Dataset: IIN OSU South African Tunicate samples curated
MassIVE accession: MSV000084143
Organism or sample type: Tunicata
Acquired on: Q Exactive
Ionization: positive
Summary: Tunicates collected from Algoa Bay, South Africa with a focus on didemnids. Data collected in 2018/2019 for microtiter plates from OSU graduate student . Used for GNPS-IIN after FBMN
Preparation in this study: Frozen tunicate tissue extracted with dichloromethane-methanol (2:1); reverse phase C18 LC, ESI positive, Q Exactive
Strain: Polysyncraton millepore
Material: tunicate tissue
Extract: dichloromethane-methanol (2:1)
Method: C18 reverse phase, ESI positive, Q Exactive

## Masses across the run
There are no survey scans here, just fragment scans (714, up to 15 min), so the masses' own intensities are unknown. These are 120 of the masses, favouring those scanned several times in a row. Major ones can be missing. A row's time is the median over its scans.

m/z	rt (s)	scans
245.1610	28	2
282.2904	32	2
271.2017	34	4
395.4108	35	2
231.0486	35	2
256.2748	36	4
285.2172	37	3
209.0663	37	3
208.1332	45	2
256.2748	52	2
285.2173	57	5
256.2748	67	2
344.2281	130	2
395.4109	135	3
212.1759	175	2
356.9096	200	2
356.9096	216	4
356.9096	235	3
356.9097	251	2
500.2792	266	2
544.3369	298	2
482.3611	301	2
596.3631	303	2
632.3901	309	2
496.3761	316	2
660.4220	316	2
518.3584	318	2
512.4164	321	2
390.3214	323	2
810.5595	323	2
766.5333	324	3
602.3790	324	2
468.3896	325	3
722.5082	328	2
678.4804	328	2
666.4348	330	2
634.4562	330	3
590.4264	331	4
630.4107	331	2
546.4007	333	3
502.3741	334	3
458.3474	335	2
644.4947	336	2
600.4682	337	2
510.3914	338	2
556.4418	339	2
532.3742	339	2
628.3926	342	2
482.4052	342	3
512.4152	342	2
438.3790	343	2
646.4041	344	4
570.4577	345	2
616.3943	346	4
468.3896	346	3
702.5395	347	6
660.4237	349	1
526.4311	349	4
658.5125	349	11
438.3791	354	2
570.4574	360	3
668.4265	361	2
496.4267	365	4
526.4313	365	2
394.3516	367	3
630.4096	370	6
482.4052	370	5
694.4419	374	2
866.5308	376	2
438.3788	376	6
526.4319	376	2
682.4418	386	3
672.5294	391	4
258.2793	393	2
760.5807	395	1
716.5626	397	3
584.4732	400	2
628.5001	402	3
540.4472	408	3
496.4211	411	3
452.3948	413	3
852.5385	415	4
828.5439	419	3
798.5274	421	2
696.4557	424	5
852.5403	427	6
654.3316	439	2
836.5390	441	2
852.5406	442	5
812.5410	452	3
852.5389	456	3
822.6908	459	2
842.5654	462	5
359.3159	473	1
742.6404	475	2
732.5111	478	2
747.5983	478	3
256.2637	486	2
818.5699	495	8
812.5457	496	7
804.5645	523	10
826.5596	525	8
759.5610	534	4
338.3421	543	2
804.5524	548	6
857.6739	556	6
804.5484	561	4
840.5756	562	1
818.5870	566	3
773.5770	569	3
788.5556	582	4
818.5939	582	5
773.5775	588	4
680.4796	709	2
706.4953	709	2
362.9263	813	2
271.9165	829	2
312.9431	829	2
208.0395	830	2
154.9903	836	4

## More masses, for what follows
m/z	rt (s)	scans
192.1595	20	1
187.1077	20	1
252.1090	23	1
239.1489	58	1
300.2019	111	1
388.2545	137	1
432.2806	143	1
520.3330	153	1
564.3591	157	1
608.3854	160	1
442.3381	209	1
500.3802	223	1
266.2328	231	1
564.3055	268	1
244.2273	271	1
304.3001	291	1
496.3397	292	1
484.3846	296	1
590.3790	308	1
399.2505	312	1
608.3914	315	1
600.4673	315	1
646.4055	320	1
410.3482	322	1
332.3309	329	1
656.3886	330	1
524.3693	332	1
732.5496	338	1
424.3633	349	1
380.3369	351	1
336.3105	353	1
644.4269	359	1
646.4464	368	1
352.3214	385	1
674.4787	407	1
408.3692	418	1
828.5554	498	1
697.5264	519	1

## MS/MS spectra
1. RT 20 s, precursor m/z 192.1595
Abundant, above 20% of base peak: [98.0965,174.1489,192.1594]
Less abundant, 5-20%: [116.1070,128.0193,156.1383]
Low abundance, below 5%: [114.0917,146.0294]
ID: Putatively Triisopropanolamine (C9H21NO3, [M+H]+): CC(O)CN(CC(C)O)CC(C)O.
Peaks:
192.1594 = C9H22NO3+ (precursor)
174.1489 = C9H20NO2+ (H2O lost)
156.1383 = C9H18NO+ (2 H2O lost)
116.1070 = C6H14NO+ (C3H8O2 lost)
114.0917 = C6H12NO+
98.0965 = C6H12N+

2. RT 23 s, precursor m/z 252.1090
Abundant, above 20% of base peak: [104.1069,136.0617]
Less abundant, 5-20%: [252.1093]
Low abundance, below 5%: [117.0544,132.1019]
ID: [M+H]+ of C10H13N5O3; probably Deoxyadenosine, Nc1ncnc2c1ncn2C1CC(O)C(CO)O1 or a near isomer. Likely class: Purine nucleosides.
Possible structures for C10H13N5O3 [M+H]+ (probability):
0.26 Deoxyadenosine, Nc1ncnc2c1ncn2C1CC(O)C(CO)O1
0.74 other
Peaks:
252.1093 = C10H14N5O3+ (precursor)
136.0617 = C5H6N5+ (C5H8O3 lost)
117.0544 = C5H9O3+ (C5H5N5 lost)

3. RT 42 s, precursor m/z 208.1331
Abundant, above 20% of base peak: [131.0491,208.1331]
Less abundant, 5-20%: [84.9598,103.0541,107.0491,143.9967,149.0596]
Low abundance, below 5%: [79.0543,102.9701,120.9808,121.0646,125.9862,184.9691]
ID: [M]+ of C12H18NO2, probably Phenylalanine betaine, C[N+](C)(C)C(Cc1ccccc1)C(=O)[O-].
Possible structures for C12H17NO2 [M]+ (probability):
0.82 Phenylalanine betaine, C[N+](C)(C)C(Cc1ccccc1)C(=O)[O-]
0.18 other
Peaks:
208.1331 = C12H18NO2+ (precursor)
149.0596 = C9H9O2+ (C3H9N lost)
131.0491 = C9H7O+
107.0491 = C7H7O+ (C5H11NO lost)
103.0541 = C8H7+ (C4H11NO2 lost)
79.0543 = C6H7+ (C6H11NO2 lost)

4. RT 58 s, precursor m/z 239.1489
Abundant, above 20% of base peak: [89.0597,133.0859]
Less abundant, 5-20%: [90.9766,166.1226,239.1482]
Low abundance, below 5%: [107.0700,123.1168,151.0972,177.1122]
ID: [M+H]+ of C10H22O6, probably pentaethylene glycol, OCCOCCOCCOCCOCCO. Likely class: Organooxygen compounds.
Possible structures for C10H22O6 [M+H]+ (probability):
0.88 pentaethylene glycol, OCCOCCOCCOCCOCCO
0.12 other
Peaks:
239.1482 = C10H23O6+ (precursor)
177.1122 = C8H17O4+ (C2H6O2 lost)
151.0972 = C6H15O4+ (C4H8O2 lost)
133.0859 = C6H13O3+ (C4H10O3 lost)
107.0700 = C4H11O3+ (C6H12O3 lost)
89.0597 = C4H9O2+ (C6H14O4 lost)

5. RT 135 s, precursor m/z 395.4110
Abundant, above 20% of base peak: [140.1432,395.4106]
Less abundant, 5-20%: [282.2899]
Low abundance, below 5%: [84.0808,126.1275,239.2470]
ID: [M+H]+ of C24H50N4, probably HALS: 61260-55-7, CC1(C)CC(NCCCCCCNC2CC(C)(C)NC(C)(C)C2)CC(C)(C)N1.
Possible structures for C24H50N4 [M+H]+ (probability):
0.74 HALS: 61260-55-7, CC1(C)CC(NCCCCCCNC2CC(C)(C)NC(C)(C)C2)CC(C)(C)N1
0.05 CC1NC(C)(C)CC(NCCCCCCNC2CC(C)(C)NC(C)C2C)C1C
0.21 other
Peaks:
395.4106 = C24H51N4+ (precursor)
282.2899 = C17H36N3+ (C7H15N lost)
239.2470 = C15H31N2+ (C9H20N2 lost)
140.1432 = C9H18N+
126.1275 = C8H16N+
84.0808 = C5H10N+ tetrahydropyridinium (piperidine type)

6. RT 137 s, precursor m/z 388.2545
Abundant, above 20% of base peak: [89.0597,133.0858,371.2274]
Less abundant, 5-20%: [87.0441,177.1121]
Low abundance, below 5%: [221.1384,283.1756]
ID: C16H34O9, seen as [M+NH4]+; assigned to Octaethylene glycol, OCCOCCOCCOCCOCCOCCOCCOCCO. Likely class: Organooxygen compounds.
Possible structures for C16H34O9 [M+NH4]+ (probability):
0.91 Octaethylene glycol, OCCOCCOCCOCCOCCOCCOCCOCCO
0.09 other
Peaks:
371.2274 = C16H35O9+ (NH3 lost)
177.1121 = C8H17O4+
133.0858 = C6H13O3+
89.0597 = C4H9O2+
87.0441 = C4H7O2+

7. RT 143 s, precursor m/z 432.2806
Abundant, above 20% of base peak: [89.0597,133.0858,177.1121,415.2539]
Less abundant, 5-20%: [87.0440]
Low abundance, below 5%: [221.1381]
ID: [M+NH4]+ of C18H38O10, probably Nonaethylene glycol, OCCOCCOCCOCCOCCOCCOCCOCCOCCO. Likely class: Organooxygen compounds.
Possible structures for C18H38O10 [M+NH4]+ (probability):
0.88 Nonaethylene glycol, OCCOCCOCCOCCOCCOCCOCCOCCOCCO
0.12 other
Peaks:
415.2539 = C18H39O10+ (NH3 lost)
177.1121 = C8H17O4+
133.0858 = C6H13O3+
89.0597 = C4H9O2+
87.0440 = C4H7O2+

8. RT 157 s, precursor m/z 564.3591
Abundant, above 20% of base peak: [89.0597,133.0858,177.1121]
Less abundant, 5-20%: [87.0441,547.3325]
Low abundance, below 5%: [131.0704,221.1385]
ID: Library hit: dodecaethylene glycol; C24H50O13; [M+NH4]+; OCCOCCOCCOCCOCCOCCOCCOCCOCCOCCOCCOCCO. No standard was run, so an isomer is possible. Compound class: Organic oxygen compounds / Organooxygen compounds.
Peaks:
547.3325 = C24H51O13+ (NH3 lost)
221.1385 = C10H21O5+
177.1121 = C8H17O4+
133.0858 = C6H13O3+
131.0704 = C6H11O3+
89.0597 = C4H9O2+
87.0441 = C4H7O2+

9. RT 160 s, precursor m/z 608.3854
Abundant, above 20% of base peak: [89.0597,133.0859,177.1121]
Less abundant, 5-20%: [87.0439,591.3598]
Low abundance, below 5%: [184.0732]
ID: C26H54O14, seen as [M+NH4]+; assigned to HO-PEG13-OH, OCCOCCOCCOCCOCCOCCOCCOCCOCCOCCOCCOCCOCCO. Likely class: Organooxygen compounds.
Possible structures for C26H54O14 [M+NH4]+ (probability):
0.96 HO-PEG13-OH, OCCOCCOCCOCCOCCOCCOCCOCCOCCOCCOCCOCCOCCO
0.04 other
Peaks:
591.3598 = C26H55O14+ (NH3 lost)
177.1121 = C8H17O4+
133.0859 = C6H13O3+
89.0597 = C4H9O2+
87.0439 = C4H7O2+

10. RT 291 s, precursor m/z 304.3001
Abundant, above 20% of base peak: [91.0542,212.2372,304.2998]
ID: [M]+ of C21H38N: Benzododecinium, CCCCCCCCCCCC[N+](C)(C)Cc1ccccc1, or an isomer much like it. Likely class: Benzene and substituted derivatives.
Peaks:
304.2998 = C21H38N+ (precursor)
212.2372 = C14H30N+ (C7H8 lost)
91.0542 = C7H7+

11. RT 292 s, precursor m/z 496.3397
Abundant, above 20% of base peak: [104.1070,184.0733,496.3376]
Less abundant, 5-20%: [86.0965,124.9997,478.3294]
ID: [M+H]+ of LPC 16:0, C24H50NO7P (rule-based lipid annotation).
Peaks:
496.3376 = C24H51NO7P+ (precursor)
478.3294 = C24H49NO6P+ (H2O lost)
124.9997 = C2H6O4P+
104.1070 = C5H14NO+
86.0965 = C5H12N+

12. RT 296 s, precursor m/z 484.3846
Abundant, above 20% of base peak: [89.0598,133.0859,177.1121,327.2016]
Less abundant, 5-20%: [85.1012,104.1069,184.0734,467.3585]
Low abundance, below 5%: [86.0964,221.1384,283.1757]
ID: [M+NH4]+ of C24H50O8; a weak lead is CCCCCCCCCCOCCOCCOCCOCCOCCOCCOCCO or something close to it. Likely class: Organooxygen compounds.
Peaks:
467.3585 = C24H51O8+ (NH3 lost)
327.2016 = C14H31O8+ (C10H23N lost)
221.1384 = C10H21O5+
177.1121 = C8H17O4+
133.0859 = C6H13O3+
89.0598 = C4H9O2+
85.1012 = C6H13+

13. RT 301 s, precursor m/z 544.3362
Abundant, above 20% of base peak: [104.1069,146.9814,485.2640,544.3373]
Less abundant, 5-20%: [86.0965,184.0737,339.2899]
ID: [M+Na]+ of LPC 18:1, C26H52NO7P; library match, given at the level the spectrum supports. Double-bond position and branching are not determined. (lysophosphatidylcholine).
Peaks:
544.3373 = C26H52NNaO7P+ (precursor)
485.2640 = C23H43NaO7P+ (C3H9N lost)
339.2899 = C21H39O3+
146.9814 = C2H5NaO4P+
104.1069 = C5H14NO+
86.0965 = C5H12N+

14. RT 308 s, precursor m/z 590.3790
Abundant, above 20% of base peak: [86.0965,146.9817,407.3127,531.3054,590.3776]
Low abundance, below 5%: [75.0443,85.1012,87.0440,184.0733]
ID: Tentatively the lipid LPC 20:0;O or its isomer PC O-20:0;O (C28H58NO8P, [M+Na]+).
Peaks:
590.3776 = C28H58NNaO8P+ (precursor)
531.3054 = C25H49NaO8P+ (C3H9N lost)
407.3127 = C23H44NaO4+ (C5H14NO4P lost)
146.9817 = C2H5NaO4P+
86.0965 = C5H12N+

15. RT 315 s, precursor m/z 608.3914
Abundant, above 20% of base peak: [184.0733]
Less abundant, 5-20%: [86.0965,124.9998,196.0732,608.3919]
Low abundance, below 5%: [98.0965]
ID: Tentatively the lipid PC 22:1;O (C30H58NO9P, [M+H]+).
Peaks:
608.3919 = C30H59NO9P+ (precursor)
196.0732 = C6H15NO4P+
124.9998 = C2H6O4P+
98.0965 = C6H12N+
86.0965 = C5H12N+

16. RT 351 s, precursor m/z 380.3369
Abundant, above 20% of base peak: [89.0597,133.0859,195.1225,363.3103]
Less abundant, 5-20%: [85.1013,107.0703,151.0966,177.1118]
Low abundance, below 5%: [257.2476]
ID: [M+NH4]+ of C20H42O5; probably 3,6,9,12-Tetraoxatetracosan-1-ol, CCCCCCCCCCCCOCCOCCOCCOCCO or a near isomer. Likely class: Organooxygen compounds.
Peaks:
363.3103 = C20H43O5+ (NH3 lost)
195.1225 = C8H19O5+ (C12H27N lost)
151.0966 = C6H15O4+
107.0703 = C4H11O3+
85.1013 = C6H13+

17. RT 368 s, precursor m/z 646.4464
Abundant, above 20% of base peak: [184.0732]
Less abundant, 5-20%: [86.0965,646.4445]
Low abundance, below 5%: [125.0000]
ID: phosphatidylcholine; PC 26:2; C34H64NO8P; [M+H]+. Only the total of carbons and double bonds is known.
Peaks:
646.4445 = C34H65NO8P+ (precursor)
125.0000 = C2H6O4P+
86.0965 = C5H12N+

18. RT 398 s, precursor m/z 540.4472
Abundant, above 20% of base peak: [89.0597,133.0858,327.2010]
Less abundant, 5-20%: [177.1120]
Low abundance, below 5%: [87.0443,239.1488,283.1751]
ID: [M+NH4]+ of C28H58O8; a weak lead is CCCCCCCCCCCCCCOCCOCCOCCOCCOCCOCCOCCO or something close to it. Likely class: Organooxygen compounds.
Peaks:
327.2010 = C14H31O8+
283.1751 = C12H27O7+

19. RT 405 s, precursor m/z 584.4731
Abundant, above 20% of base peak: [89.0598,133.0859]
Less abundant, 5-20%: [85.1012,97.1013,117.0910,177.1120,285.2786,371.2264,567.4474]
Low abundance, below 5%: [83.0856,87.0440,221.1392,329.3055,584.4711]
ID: [M+NH4]+ of C30H62O9; a weak lead is CCCCCCCCCCCCCCOCCOCCOCCOCCOCCOCCOCCOCCO or something close to it. Likely class: Organooxygen compounds.
Peaks:
584.4711 = C30H66NO9+ (precursor)
567.4474 = C30H63O9+ (NH3 lost)
371.2264 = C16H35O9+
285.2786 = C18H37O2+
221.1392 = C10H21O5+
177.1120 = C8H17O4+
133.0859 = C6H13O3+
117.0910 = C6H13O2+
97.1013 = C7H13+
89.0598 = C4H9O2+
87.0440 = C4H7O2+
85.1012 = C6H13+

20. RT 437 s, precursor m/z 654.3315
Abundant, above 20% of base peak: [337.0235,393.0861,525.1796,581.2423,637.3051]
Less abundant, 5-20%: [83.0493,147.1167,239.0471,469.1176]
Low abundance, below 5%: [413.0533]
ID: [M+NH4]+ of C33H50O8P2; best candidate, uncertain: CC(C)(C)c1ccc(OP2(=O)OCC3(CO2)COP(=O)(Oc2ccc(C(C)(C)C)cc2C(C)(C)C)OC3)c(C(C)(C)C)c1. Likely class: Organic phosphoric acids and derivatives.
Possible structures for C33H50O8P2 [M+NH4]+ (probability):
0.66 CC(C)(C)c1ccc(OP2(=O)OCC3(CO2)COP(=O)(Oc2ccc(C(C)(C)C)cc2C(C)(C)C)OC3)c(C(C)(C)C)c1
0.34 other
Peaks:
637.3051 = C33H51O8P2+ (NH3 lost)
581.2423 = C29H43O8P2+ (C4H11N lost)
525.1796 = C25H35O8P2+ (C8H19N lost)
469.1176 = C21H27O8P2+ (C12H27N lost)
393.0861 = C15H23O8P2+
337.0235 = C11H15O8P2+
239.0471 = C11H12O4P+
147.1167 = C11H15+
83.0493 = C5H7O+

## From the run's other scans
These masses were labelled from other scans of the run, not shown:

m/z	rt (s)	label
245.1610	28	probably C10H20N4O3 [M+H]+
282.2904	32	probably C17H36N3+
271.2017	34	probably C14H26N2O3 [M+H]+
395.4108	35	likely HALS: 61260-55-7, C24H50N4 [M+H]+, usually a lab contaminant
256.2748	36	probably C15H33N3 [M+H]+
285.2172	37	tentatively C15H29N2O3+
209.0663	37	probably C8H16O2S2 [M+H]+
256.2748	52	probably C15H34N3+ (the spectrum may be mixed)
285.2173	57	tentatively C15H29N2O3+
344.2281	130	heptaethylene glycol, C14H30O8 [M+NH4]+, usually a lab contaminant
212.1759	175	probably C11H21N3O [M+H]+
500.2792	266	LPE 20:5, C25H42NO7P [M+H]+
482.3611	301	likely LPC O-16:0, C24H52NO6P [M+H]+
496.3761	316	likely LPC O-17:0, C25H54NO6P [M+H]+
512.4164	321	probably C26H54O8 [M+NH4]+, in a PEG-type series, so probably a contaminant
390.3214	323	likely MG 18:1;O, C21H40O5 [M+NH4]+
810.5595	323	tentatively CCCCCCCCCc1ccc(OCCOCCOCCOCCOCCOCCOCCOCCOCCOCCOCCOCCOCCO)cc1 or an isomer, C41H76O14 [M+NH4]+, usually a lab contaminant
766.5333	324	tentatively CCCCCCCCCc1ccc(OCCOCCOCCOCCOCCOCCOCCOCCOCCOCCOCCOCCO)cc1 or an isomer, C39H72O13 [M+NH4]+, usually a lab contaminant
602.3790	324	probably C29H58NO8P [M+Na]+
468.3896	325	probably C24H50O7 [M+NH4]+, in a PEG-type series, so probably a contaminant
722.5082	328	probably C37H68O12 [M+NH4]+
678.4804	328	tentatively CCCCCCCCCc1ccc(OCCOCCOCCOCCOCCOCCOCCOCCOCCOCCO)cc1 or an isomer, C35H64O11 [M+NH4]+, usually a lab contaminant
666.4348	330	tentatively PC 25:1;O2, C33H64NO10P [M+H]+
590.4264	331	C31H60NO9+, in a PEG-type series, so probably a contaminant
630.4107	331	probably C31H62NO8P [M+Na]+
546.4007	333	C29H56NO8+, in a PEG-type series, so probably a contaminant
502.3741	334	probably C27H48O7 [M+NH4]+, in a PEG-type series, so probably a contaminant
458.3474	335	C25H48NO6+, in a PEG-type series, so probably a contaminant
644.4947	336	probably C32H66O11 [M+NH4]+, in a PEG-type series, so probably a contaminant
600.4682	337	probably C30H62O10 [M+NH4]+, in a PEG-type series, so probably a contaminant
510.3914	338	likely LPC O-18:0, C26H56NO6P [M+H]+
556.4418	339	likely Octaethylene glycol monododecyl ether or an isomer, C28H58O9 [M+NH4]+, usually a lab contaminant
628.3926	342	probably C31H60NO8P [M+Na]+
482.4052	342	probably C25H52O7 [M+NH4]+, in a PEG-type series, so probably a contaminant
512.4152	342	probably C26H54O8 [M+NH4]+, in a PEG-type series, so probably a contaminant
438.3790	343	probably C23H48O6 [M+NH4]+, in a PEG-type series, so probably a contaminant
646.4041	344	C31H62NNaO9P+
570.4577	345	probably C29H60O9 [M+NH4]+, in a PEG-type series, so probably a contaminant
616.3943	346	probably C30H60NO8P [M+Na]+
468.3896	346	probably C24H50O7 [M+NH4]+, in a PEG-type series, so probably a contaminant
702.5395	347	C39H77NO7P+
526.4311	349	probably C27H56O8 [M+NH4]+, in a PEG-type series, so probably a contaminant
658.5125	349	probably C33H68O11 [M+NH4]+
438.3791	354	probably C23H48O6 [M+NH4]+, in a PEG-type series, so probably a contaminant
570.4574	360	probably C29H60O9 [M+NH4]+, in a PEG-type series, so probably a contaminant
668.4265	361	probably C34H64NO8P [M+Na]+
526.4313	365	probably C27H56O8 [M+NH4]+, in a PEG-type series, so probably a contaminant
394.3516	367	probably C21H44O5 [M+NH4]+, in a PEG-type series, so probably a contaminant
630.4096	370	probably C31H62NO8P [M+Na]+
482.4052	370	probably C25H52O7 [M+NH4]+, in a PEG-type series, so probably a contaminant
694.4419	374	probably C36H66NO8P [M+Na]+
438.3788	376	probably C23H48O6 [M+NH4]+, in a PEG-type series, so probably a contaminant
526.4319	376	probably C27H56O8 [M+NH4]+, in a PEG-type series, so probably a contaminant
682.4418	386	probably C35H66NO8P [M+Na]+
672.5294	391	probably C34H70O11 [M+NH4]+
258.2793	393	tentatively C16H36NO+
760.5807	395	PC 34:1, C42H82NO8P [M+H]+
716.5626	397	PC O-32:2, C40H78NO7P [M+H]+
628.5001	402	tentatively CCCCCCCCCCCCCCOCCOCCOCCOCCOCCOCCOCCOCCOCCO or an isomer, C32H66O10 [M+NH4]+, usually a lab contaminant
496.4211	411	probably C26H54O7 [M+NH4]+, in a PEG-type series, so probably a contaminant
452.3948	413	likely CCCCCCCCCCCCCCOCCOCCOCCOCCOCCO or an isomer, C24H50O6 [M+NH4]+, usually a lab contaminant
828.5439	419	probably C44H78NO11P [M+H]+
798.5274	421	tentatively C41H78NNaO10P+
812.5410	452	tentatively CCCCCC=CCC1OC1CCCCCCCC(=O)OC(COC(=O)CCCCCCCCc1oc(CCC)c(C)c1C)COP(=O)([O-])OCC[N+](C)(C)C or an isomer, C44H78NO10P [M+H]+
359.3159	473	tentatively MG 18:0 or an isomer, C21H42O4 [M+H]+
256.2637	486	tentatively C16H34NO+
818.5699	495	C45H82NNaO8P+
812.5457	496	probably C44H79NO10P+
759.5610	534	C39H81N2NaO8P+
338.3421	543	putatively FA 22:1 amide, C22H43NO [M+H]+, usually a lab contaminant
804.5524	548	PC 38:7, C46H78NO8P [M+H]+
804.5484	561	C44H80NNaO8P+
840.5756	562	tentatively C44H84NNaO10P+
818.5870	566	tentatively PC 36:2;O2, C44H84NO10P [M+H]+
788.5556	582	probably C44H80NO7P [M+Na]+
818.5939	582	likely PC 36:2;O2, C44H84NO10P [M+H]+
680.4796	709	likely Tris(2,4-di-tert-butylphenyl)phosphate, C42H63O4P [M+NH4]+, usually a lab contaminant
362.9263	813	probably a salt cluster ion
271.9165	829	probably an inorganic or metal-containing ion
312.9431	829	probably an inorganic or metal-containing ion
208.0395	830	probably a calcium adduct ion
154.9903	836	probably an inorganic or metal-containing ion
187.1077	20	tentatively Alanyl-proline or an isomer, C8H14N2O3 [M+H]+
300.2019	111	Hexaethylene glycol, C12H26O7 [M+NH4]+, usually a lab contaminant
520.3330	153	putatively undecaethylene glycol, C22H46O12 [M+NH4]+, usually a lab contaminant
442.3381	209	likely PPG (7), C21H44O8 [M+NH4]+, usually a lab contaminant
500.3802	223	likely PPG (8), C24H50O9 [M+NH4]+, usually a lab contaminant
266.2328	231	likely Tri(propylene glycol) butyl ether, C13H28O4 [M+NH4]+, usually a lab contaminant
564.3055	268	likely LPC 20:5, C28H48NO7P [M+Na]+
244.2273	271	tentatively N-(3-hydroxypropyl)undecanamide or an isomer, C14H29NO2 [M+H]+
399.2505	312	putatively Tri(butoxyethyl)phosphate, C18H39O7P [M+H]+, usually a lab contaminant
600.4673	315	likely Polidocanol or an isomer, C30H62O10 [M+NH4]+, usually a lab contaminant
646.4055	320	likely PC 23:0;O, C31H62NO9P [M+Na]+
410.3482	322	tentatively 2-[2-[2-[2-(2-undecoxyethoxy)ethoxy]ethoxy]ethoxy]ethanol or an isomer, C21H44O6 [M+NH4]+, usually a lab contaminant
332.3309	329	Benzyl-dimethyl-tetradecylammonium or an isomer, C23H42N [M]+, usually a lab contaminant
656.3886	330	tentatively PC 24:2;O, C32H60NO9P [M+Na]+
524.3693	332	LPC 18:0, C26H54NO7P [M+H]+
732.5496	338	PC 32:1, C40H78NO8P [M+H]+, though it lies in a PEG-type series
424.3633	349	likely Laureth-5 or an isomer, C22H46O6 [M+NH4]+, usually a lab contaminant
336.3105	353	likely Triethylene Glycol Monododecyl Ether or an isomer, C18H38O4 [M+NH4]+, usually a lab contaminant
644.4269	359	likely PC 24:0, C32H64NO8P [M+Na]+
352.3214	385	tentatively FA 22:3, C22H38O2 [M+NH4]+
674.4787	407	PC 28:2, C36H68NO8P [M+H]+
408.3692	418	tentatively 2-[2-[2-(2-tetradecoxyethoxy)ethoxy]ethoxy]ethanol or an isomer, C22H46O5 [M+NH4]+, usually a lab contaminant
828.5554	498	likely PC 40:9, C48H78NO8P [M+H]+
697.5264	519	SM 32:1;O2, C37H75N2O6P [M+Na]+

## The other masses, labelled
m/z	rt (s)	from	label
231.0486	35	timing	probably [M+Na]+ of the molecule that gives 209.0663 (C8H16O2S2)
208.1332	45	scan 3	likely Phenylalanine betaine, C12H18NO2 [M]+
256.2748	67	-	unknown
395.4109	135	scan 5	likely HALS: 61260-55-7, C24H50N4 [M+H]+, usually a lab contaminant
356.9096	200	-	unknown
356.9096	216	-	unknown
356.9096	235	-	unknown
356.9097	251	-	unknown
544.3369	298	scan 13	putatively LPC 18:1, C26H52NO7P [M+Na]+
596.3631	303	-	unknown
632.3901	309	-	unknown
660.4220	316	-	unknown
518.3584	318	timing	probably [M+Na]+ of the molecule that gives 496.3761 (likely LPC O-17:0)
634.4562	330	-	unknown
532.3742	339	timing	probably [M+Na]+ of the molecule that gives 510.3914 (likely LPC O-18:0)
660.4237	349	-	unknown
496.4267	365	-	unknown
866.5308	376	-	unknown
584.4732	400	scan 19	tentatively CCCCCCCCCCCCCCOCCOCCOCCOCCOCCOCCOCCOCCO or an isomer, C30H62O9 [M+NH4]+, usually a lab contaminant
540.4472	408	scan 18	tentatively CCCCCCCCCCCCCCOCCOCCOCCOCCOCCOCCOCCO or an isomer, C28H58O8 [M+NH4]+, usually a lab contaminant
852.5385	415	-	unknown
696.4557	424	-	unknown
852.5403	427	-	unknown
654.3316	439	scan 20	tentatively CC(C)(C)c1ccc(OP2(=O)OCC3(CO2)COP(=O)(Oc2ccc(C(C)(C)C)cc2C(C)(C)C)OC3)c(C(C)(C)C)c1, C33H50O8P2 [M+NH4]+, usually a lab contaminant
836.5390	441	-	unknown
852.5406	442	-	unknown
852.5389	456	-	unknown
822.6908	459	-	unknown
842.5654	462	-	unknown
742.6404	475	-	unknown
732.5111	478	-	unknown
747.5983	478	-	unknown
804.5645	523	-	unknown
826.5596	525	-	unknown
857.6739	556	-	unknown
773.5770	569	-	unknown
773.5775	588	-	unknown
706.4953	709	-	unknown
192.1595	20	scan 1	putatively Triisopropanolamine, C9H21NO3 [M+H]+, usually a lab contaminant
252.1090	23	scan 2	likely Deoxyadenosine or an isomer, C10H13N5O3 [M+H]+
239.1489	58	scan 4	likely pentaethylene glycol, C10H22O6 [M+H]+, usually a lab contaminant
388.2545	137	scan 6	Octaethylene glycol, C16H34O9 [M+NH4]+, usually a lab contaminant
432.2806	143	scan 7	likely Nonaethylene glycol, C18H38O10 [M+NH4]+, usually a lab contaminant
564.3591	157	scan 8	putatively dodecaethylene glycol, C24H50O13 [M+NH4]+, usually a lab contaminant
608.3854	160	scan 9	HO-PEG13-OH, C26H54O14 [M+NH4]+, usually a lab contaminant
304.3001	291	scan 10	Benzododecinium or an isomer, C21H38N [M]+, usually a lab contaminant
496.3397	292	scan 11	LPC 16:0, C24H50NO7P [M+H]+
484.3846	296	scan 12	tentatively CCCCCCCCCCOCCOCCOCCOCCOCCOCCOCCO or an isomer, C24H50O8 [M+NH4]+, usually a lab contaminant
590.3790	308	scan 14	tentatively LPC 20:0;O or its isomer PC O-20:0;O, C28H58NO8P [M+Na]+
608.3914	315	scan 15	tentatively PC 22:1;O, C30H58NO9P [M+H]+
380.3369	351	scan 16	likely 3,6,9,12-Tetraoxatetracosan-1-ol or an isomer, C20H42O5 [M+NH4]+, usually a lab contaminant
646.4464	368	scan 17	PC 26:2, C34H64NO8P [M+H]+

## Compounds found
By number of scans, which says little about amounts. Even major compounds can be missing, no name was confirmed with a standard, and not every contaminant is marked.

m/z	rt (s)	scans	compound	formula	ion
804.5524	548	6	PC 38:7	C46H78NO8P	[M+H]+
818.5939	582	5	likely PC 36:2;O2	C44H84NO10P	[M+H]+
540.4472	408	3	tentatively CCCCCCCCCCCCCCOCCOCCOCCOCCOCCOCCOCCO or an isomer, usually a lab contaminant	C28H58O8	[M+NH4]+
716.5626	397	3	PC O-32:2	C40H78NO7P	[M+H]+
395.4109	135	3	likely HALS: 61260-55-7, usually a lab contaminant	C24H50N4	[M+H]+
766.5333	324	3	tentatively CCCCCCCCCc1ccc(OCCOCCOCCOCCOCCOCCOCCOCCOCCOCCOCCOCCO)cc1 or an isomer, usually a lab contaminant	C39H72O13	[M+NH4]+
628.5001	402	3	tentatively CCCCCCCCCCCCCCOCCOCCOCCOCCOCCOCCOCCOCCOCCO or an isomer, usually a lab contaminant	C32H66O10	[M+NH4]+
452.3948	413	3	likely CCCCCCCCCCCCCCOCCOCCOCCOCCOCCO or an isomer, usually a lab contaminant	C24H50O6	[M+NH4]+
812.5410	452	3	tentatively CCCCCC=CCC1OC1CCCCCCCC(=O)OC(COC(=O)CCCCCCCCc1oc(CCC)c(C)c1C)COP(=O)([O-])OCC[N+](C)(C)C or an isomer	C44H78NO10P	[M+H]+
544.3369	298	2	putatively LPC 18:1	C26H52NO7P	[M+Na]+
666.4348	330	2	tentatively PC 25:1;O2	C33H64NO10P	[M+H]+
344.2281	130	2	heptaethylene glycol, usually a lab contaminant	C14H30O8	[M+NH4]+
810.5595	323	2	tentatively CCCCCCCCCc1ccc(OCCOCCOCCOCCOCCOCCOCCOCCOCCOCCOCCOCCOCCO)cc1 or an isomer, usually a lab contaminant	C41H76O14	[M+NH4]+
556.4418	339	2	likely Octaethylene glycol monododecyl ether or an isomer, usually a lab contaminant	C28H58O9	[M+NH4]+
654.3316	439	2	tentatively CC(C)(C)c1ccc(OP2(=O)OCC3(CO2)COP(=O)(Oc2ccc(C(C)(C)C)cc2C(C)(C)C)OC3)c(C(C)(C)C)c1, usually a lab contaminant	C33H50O8P2	[M+NH4]+
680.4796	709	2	likely Tris(2,4-di-tert-butylphenyl)phosphate, usually a lab contaminant	C42H63O4P	[M+NH4]+
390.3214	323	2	likely MG 18:1;O	C21H40O5	[M+NH4]+
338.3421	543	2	putatively FA 22:1 amide, usually a lab contaminant	C22H43NO	[M+H]+
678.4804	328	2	tentatively CCCCCCCCCc1ccc(OCCOCCOCCOCCOCCOCCOCCOCCOCCOCCO)cc1 or an isomer, usually a lab contaminant	C35H64O11	[M+NH4]+
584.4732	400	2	tentatively CCCCCCCCCCCCCCOCCOCCOCCOCCOCCOCCOCCOCCO or an isomer, usually a lab contaminant	C30H62O9	[M+NH4]+
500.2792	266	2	LPE 20:5	C25H42NO7P	[M+H]+
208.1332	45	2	likely Phenylalanine betaine	C12H18NO2	[M]+
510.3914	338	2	likely LPC O-18:0	C26H56NO6P	[M+H]+
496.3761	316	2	likely LPC O-17:0	C25H54NO6P	[M+H]+
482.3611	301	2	likely LPC O-16:0	C24H52NO6P	[M+H]+
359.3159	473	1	tentatively MG 18:0 or an isomer	C21H42O4	[M+H]+
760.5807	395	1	PC 34:1	C42H82NO8P	[M+H]+
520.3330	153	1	putatively undecaethylene glycol, usually a lab contaminant	C22H46O12	[M+NH4]+
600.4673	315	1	likely Polidocanol or an isomer, usually a lab contaminant	C30H62O10	[M+NH4]+
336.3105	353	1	likely Triethylene Glycol Monododecyl Ether or an isomer, usually a lab contaminant	C18H38O4	[M+NH4]+
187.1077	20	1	tentatively Alanyl-proline or an isomer	C8H14N2O3	[M+H]+
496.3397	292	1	LPC 16:0	C24H50NO7P	[M+H]+
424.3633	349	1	likely Laureth-5 or an isomer, usually a lab contaminant	C22H46O6	[M+NH4]+
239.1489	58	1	likely pentaethylene glycol, usually a lab contaminant	C10H22O6	[M+H]+
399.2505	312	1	putatively Tri(butoxyethyl)phosphate, usually a lab contaminant	C18H39O7P	[M+H]+
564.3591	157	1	putatively dodecaethylene glycol, usually a lab contaminant	C24H50O13	[M+NH4]+
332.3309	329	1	Benzyl-dimethyl-tetradecylammonium or an isomer, usually a lab contaminant	C23H42N	[M]+
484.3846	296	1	tentatively CCCCCCCCCCOCCOCCOCCOCCOCCOCCOCCO or an isomer, usually a lab contaminant	C24H50O8	[M+NH4]+
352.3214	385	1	tentatively FA 22:3	C22H38O2	[M+NH4]+
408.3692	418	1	tentatively 2-[2-[2-(2-tetradecoxyethoxy)ethoxy]ethoxy]ethanol or an isomer, usually a lab contaminant	C22H46O5	[M+NH4]+
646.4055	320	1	likely PC 23:0;O	C31H62NO9P	[M+Na]+
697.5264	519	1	SM 32:1;O2	C37H75N2O6P	[M+Na]+
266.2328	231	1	likely Tri(propylene glycol) butyl ether, usually a lab contaminant	C13H28O4	[M+NH4]+
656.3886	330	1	tentatively PC 24:2;O	C32H60NO9P	[M+Na]+
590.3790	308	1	tentatively LPC 20:0;O or its isomer PC O-20:0;O	C28H58NO8P	[M+Na]+
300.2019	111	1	Hexaethylene glycol, usually a lab contaminant	C12H26O7	[M+NH4]+
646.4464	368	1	PC 26:2	C34H64NO8P	[M+H]+
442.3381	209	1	likely PPG (7), usually a lab contaminant	C21H44O8	[M+NH4]+
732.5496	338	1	PC 32:1	C40H78NO8P	[M+H]+
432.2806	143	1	likely Nonaethylene glycol, usually a lab contaminant	C18H38O10	[M+NH4]+
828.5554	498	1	likely PC 40:9	C48H78NO8P	[M+H]+
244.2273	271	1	tentatively N-(3-hydroxypropyl)undecanamide or an isomer	C14H29NO2	[M+H]+
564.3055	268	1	likely LPC 20:5	C28H48NO7P	[M+Na]+
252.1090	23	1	likely Deoxyadenosine or an isomer	C10H13N5O3	[M+H]+
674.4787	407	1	PC 28:2	C36H68NO8P	[M+H]+
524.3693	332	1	LPC 18:0	C26H54NO7P	[M+H]+
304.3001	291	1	Benzododecinium or an isomer, usually a lab contaminant	C21H38N	[M]+
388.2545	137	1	Octaethylene glycol, usually a lab contaminant	C16H34O9	[M+NH4]+
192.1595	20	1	putatively Triisopropanolamine, usually a lab contaminant	C9H21NO3	[M+H]+
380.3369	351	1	likely 3,6,9,12-Tetraoxatetracosan-1-ol or an isomer, usually a lab contaminant	C20H42O5	[M+NH4]+
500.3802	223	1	likely PPG (8), usually a lab contaminant	C24H50O9	[M+NH4]+
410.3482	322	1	tentatively 2-[2-[2-[2-(2-undecoxyethoxy)ethoxy]ethoxy]ethoxy]ethanol or an isomer, usually a lab contaminant	C21H44O6	[M+NH4]+
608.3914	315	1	tentatively PC 22:1;O	C30H58NO9P	[M+H]+
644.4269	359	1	likely PC 24:0	C32H64NO8P	[M+Na]+
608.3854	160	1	HO-PEG13-OH, usually a lab contaminant	C26H54O14	[M+NH4]+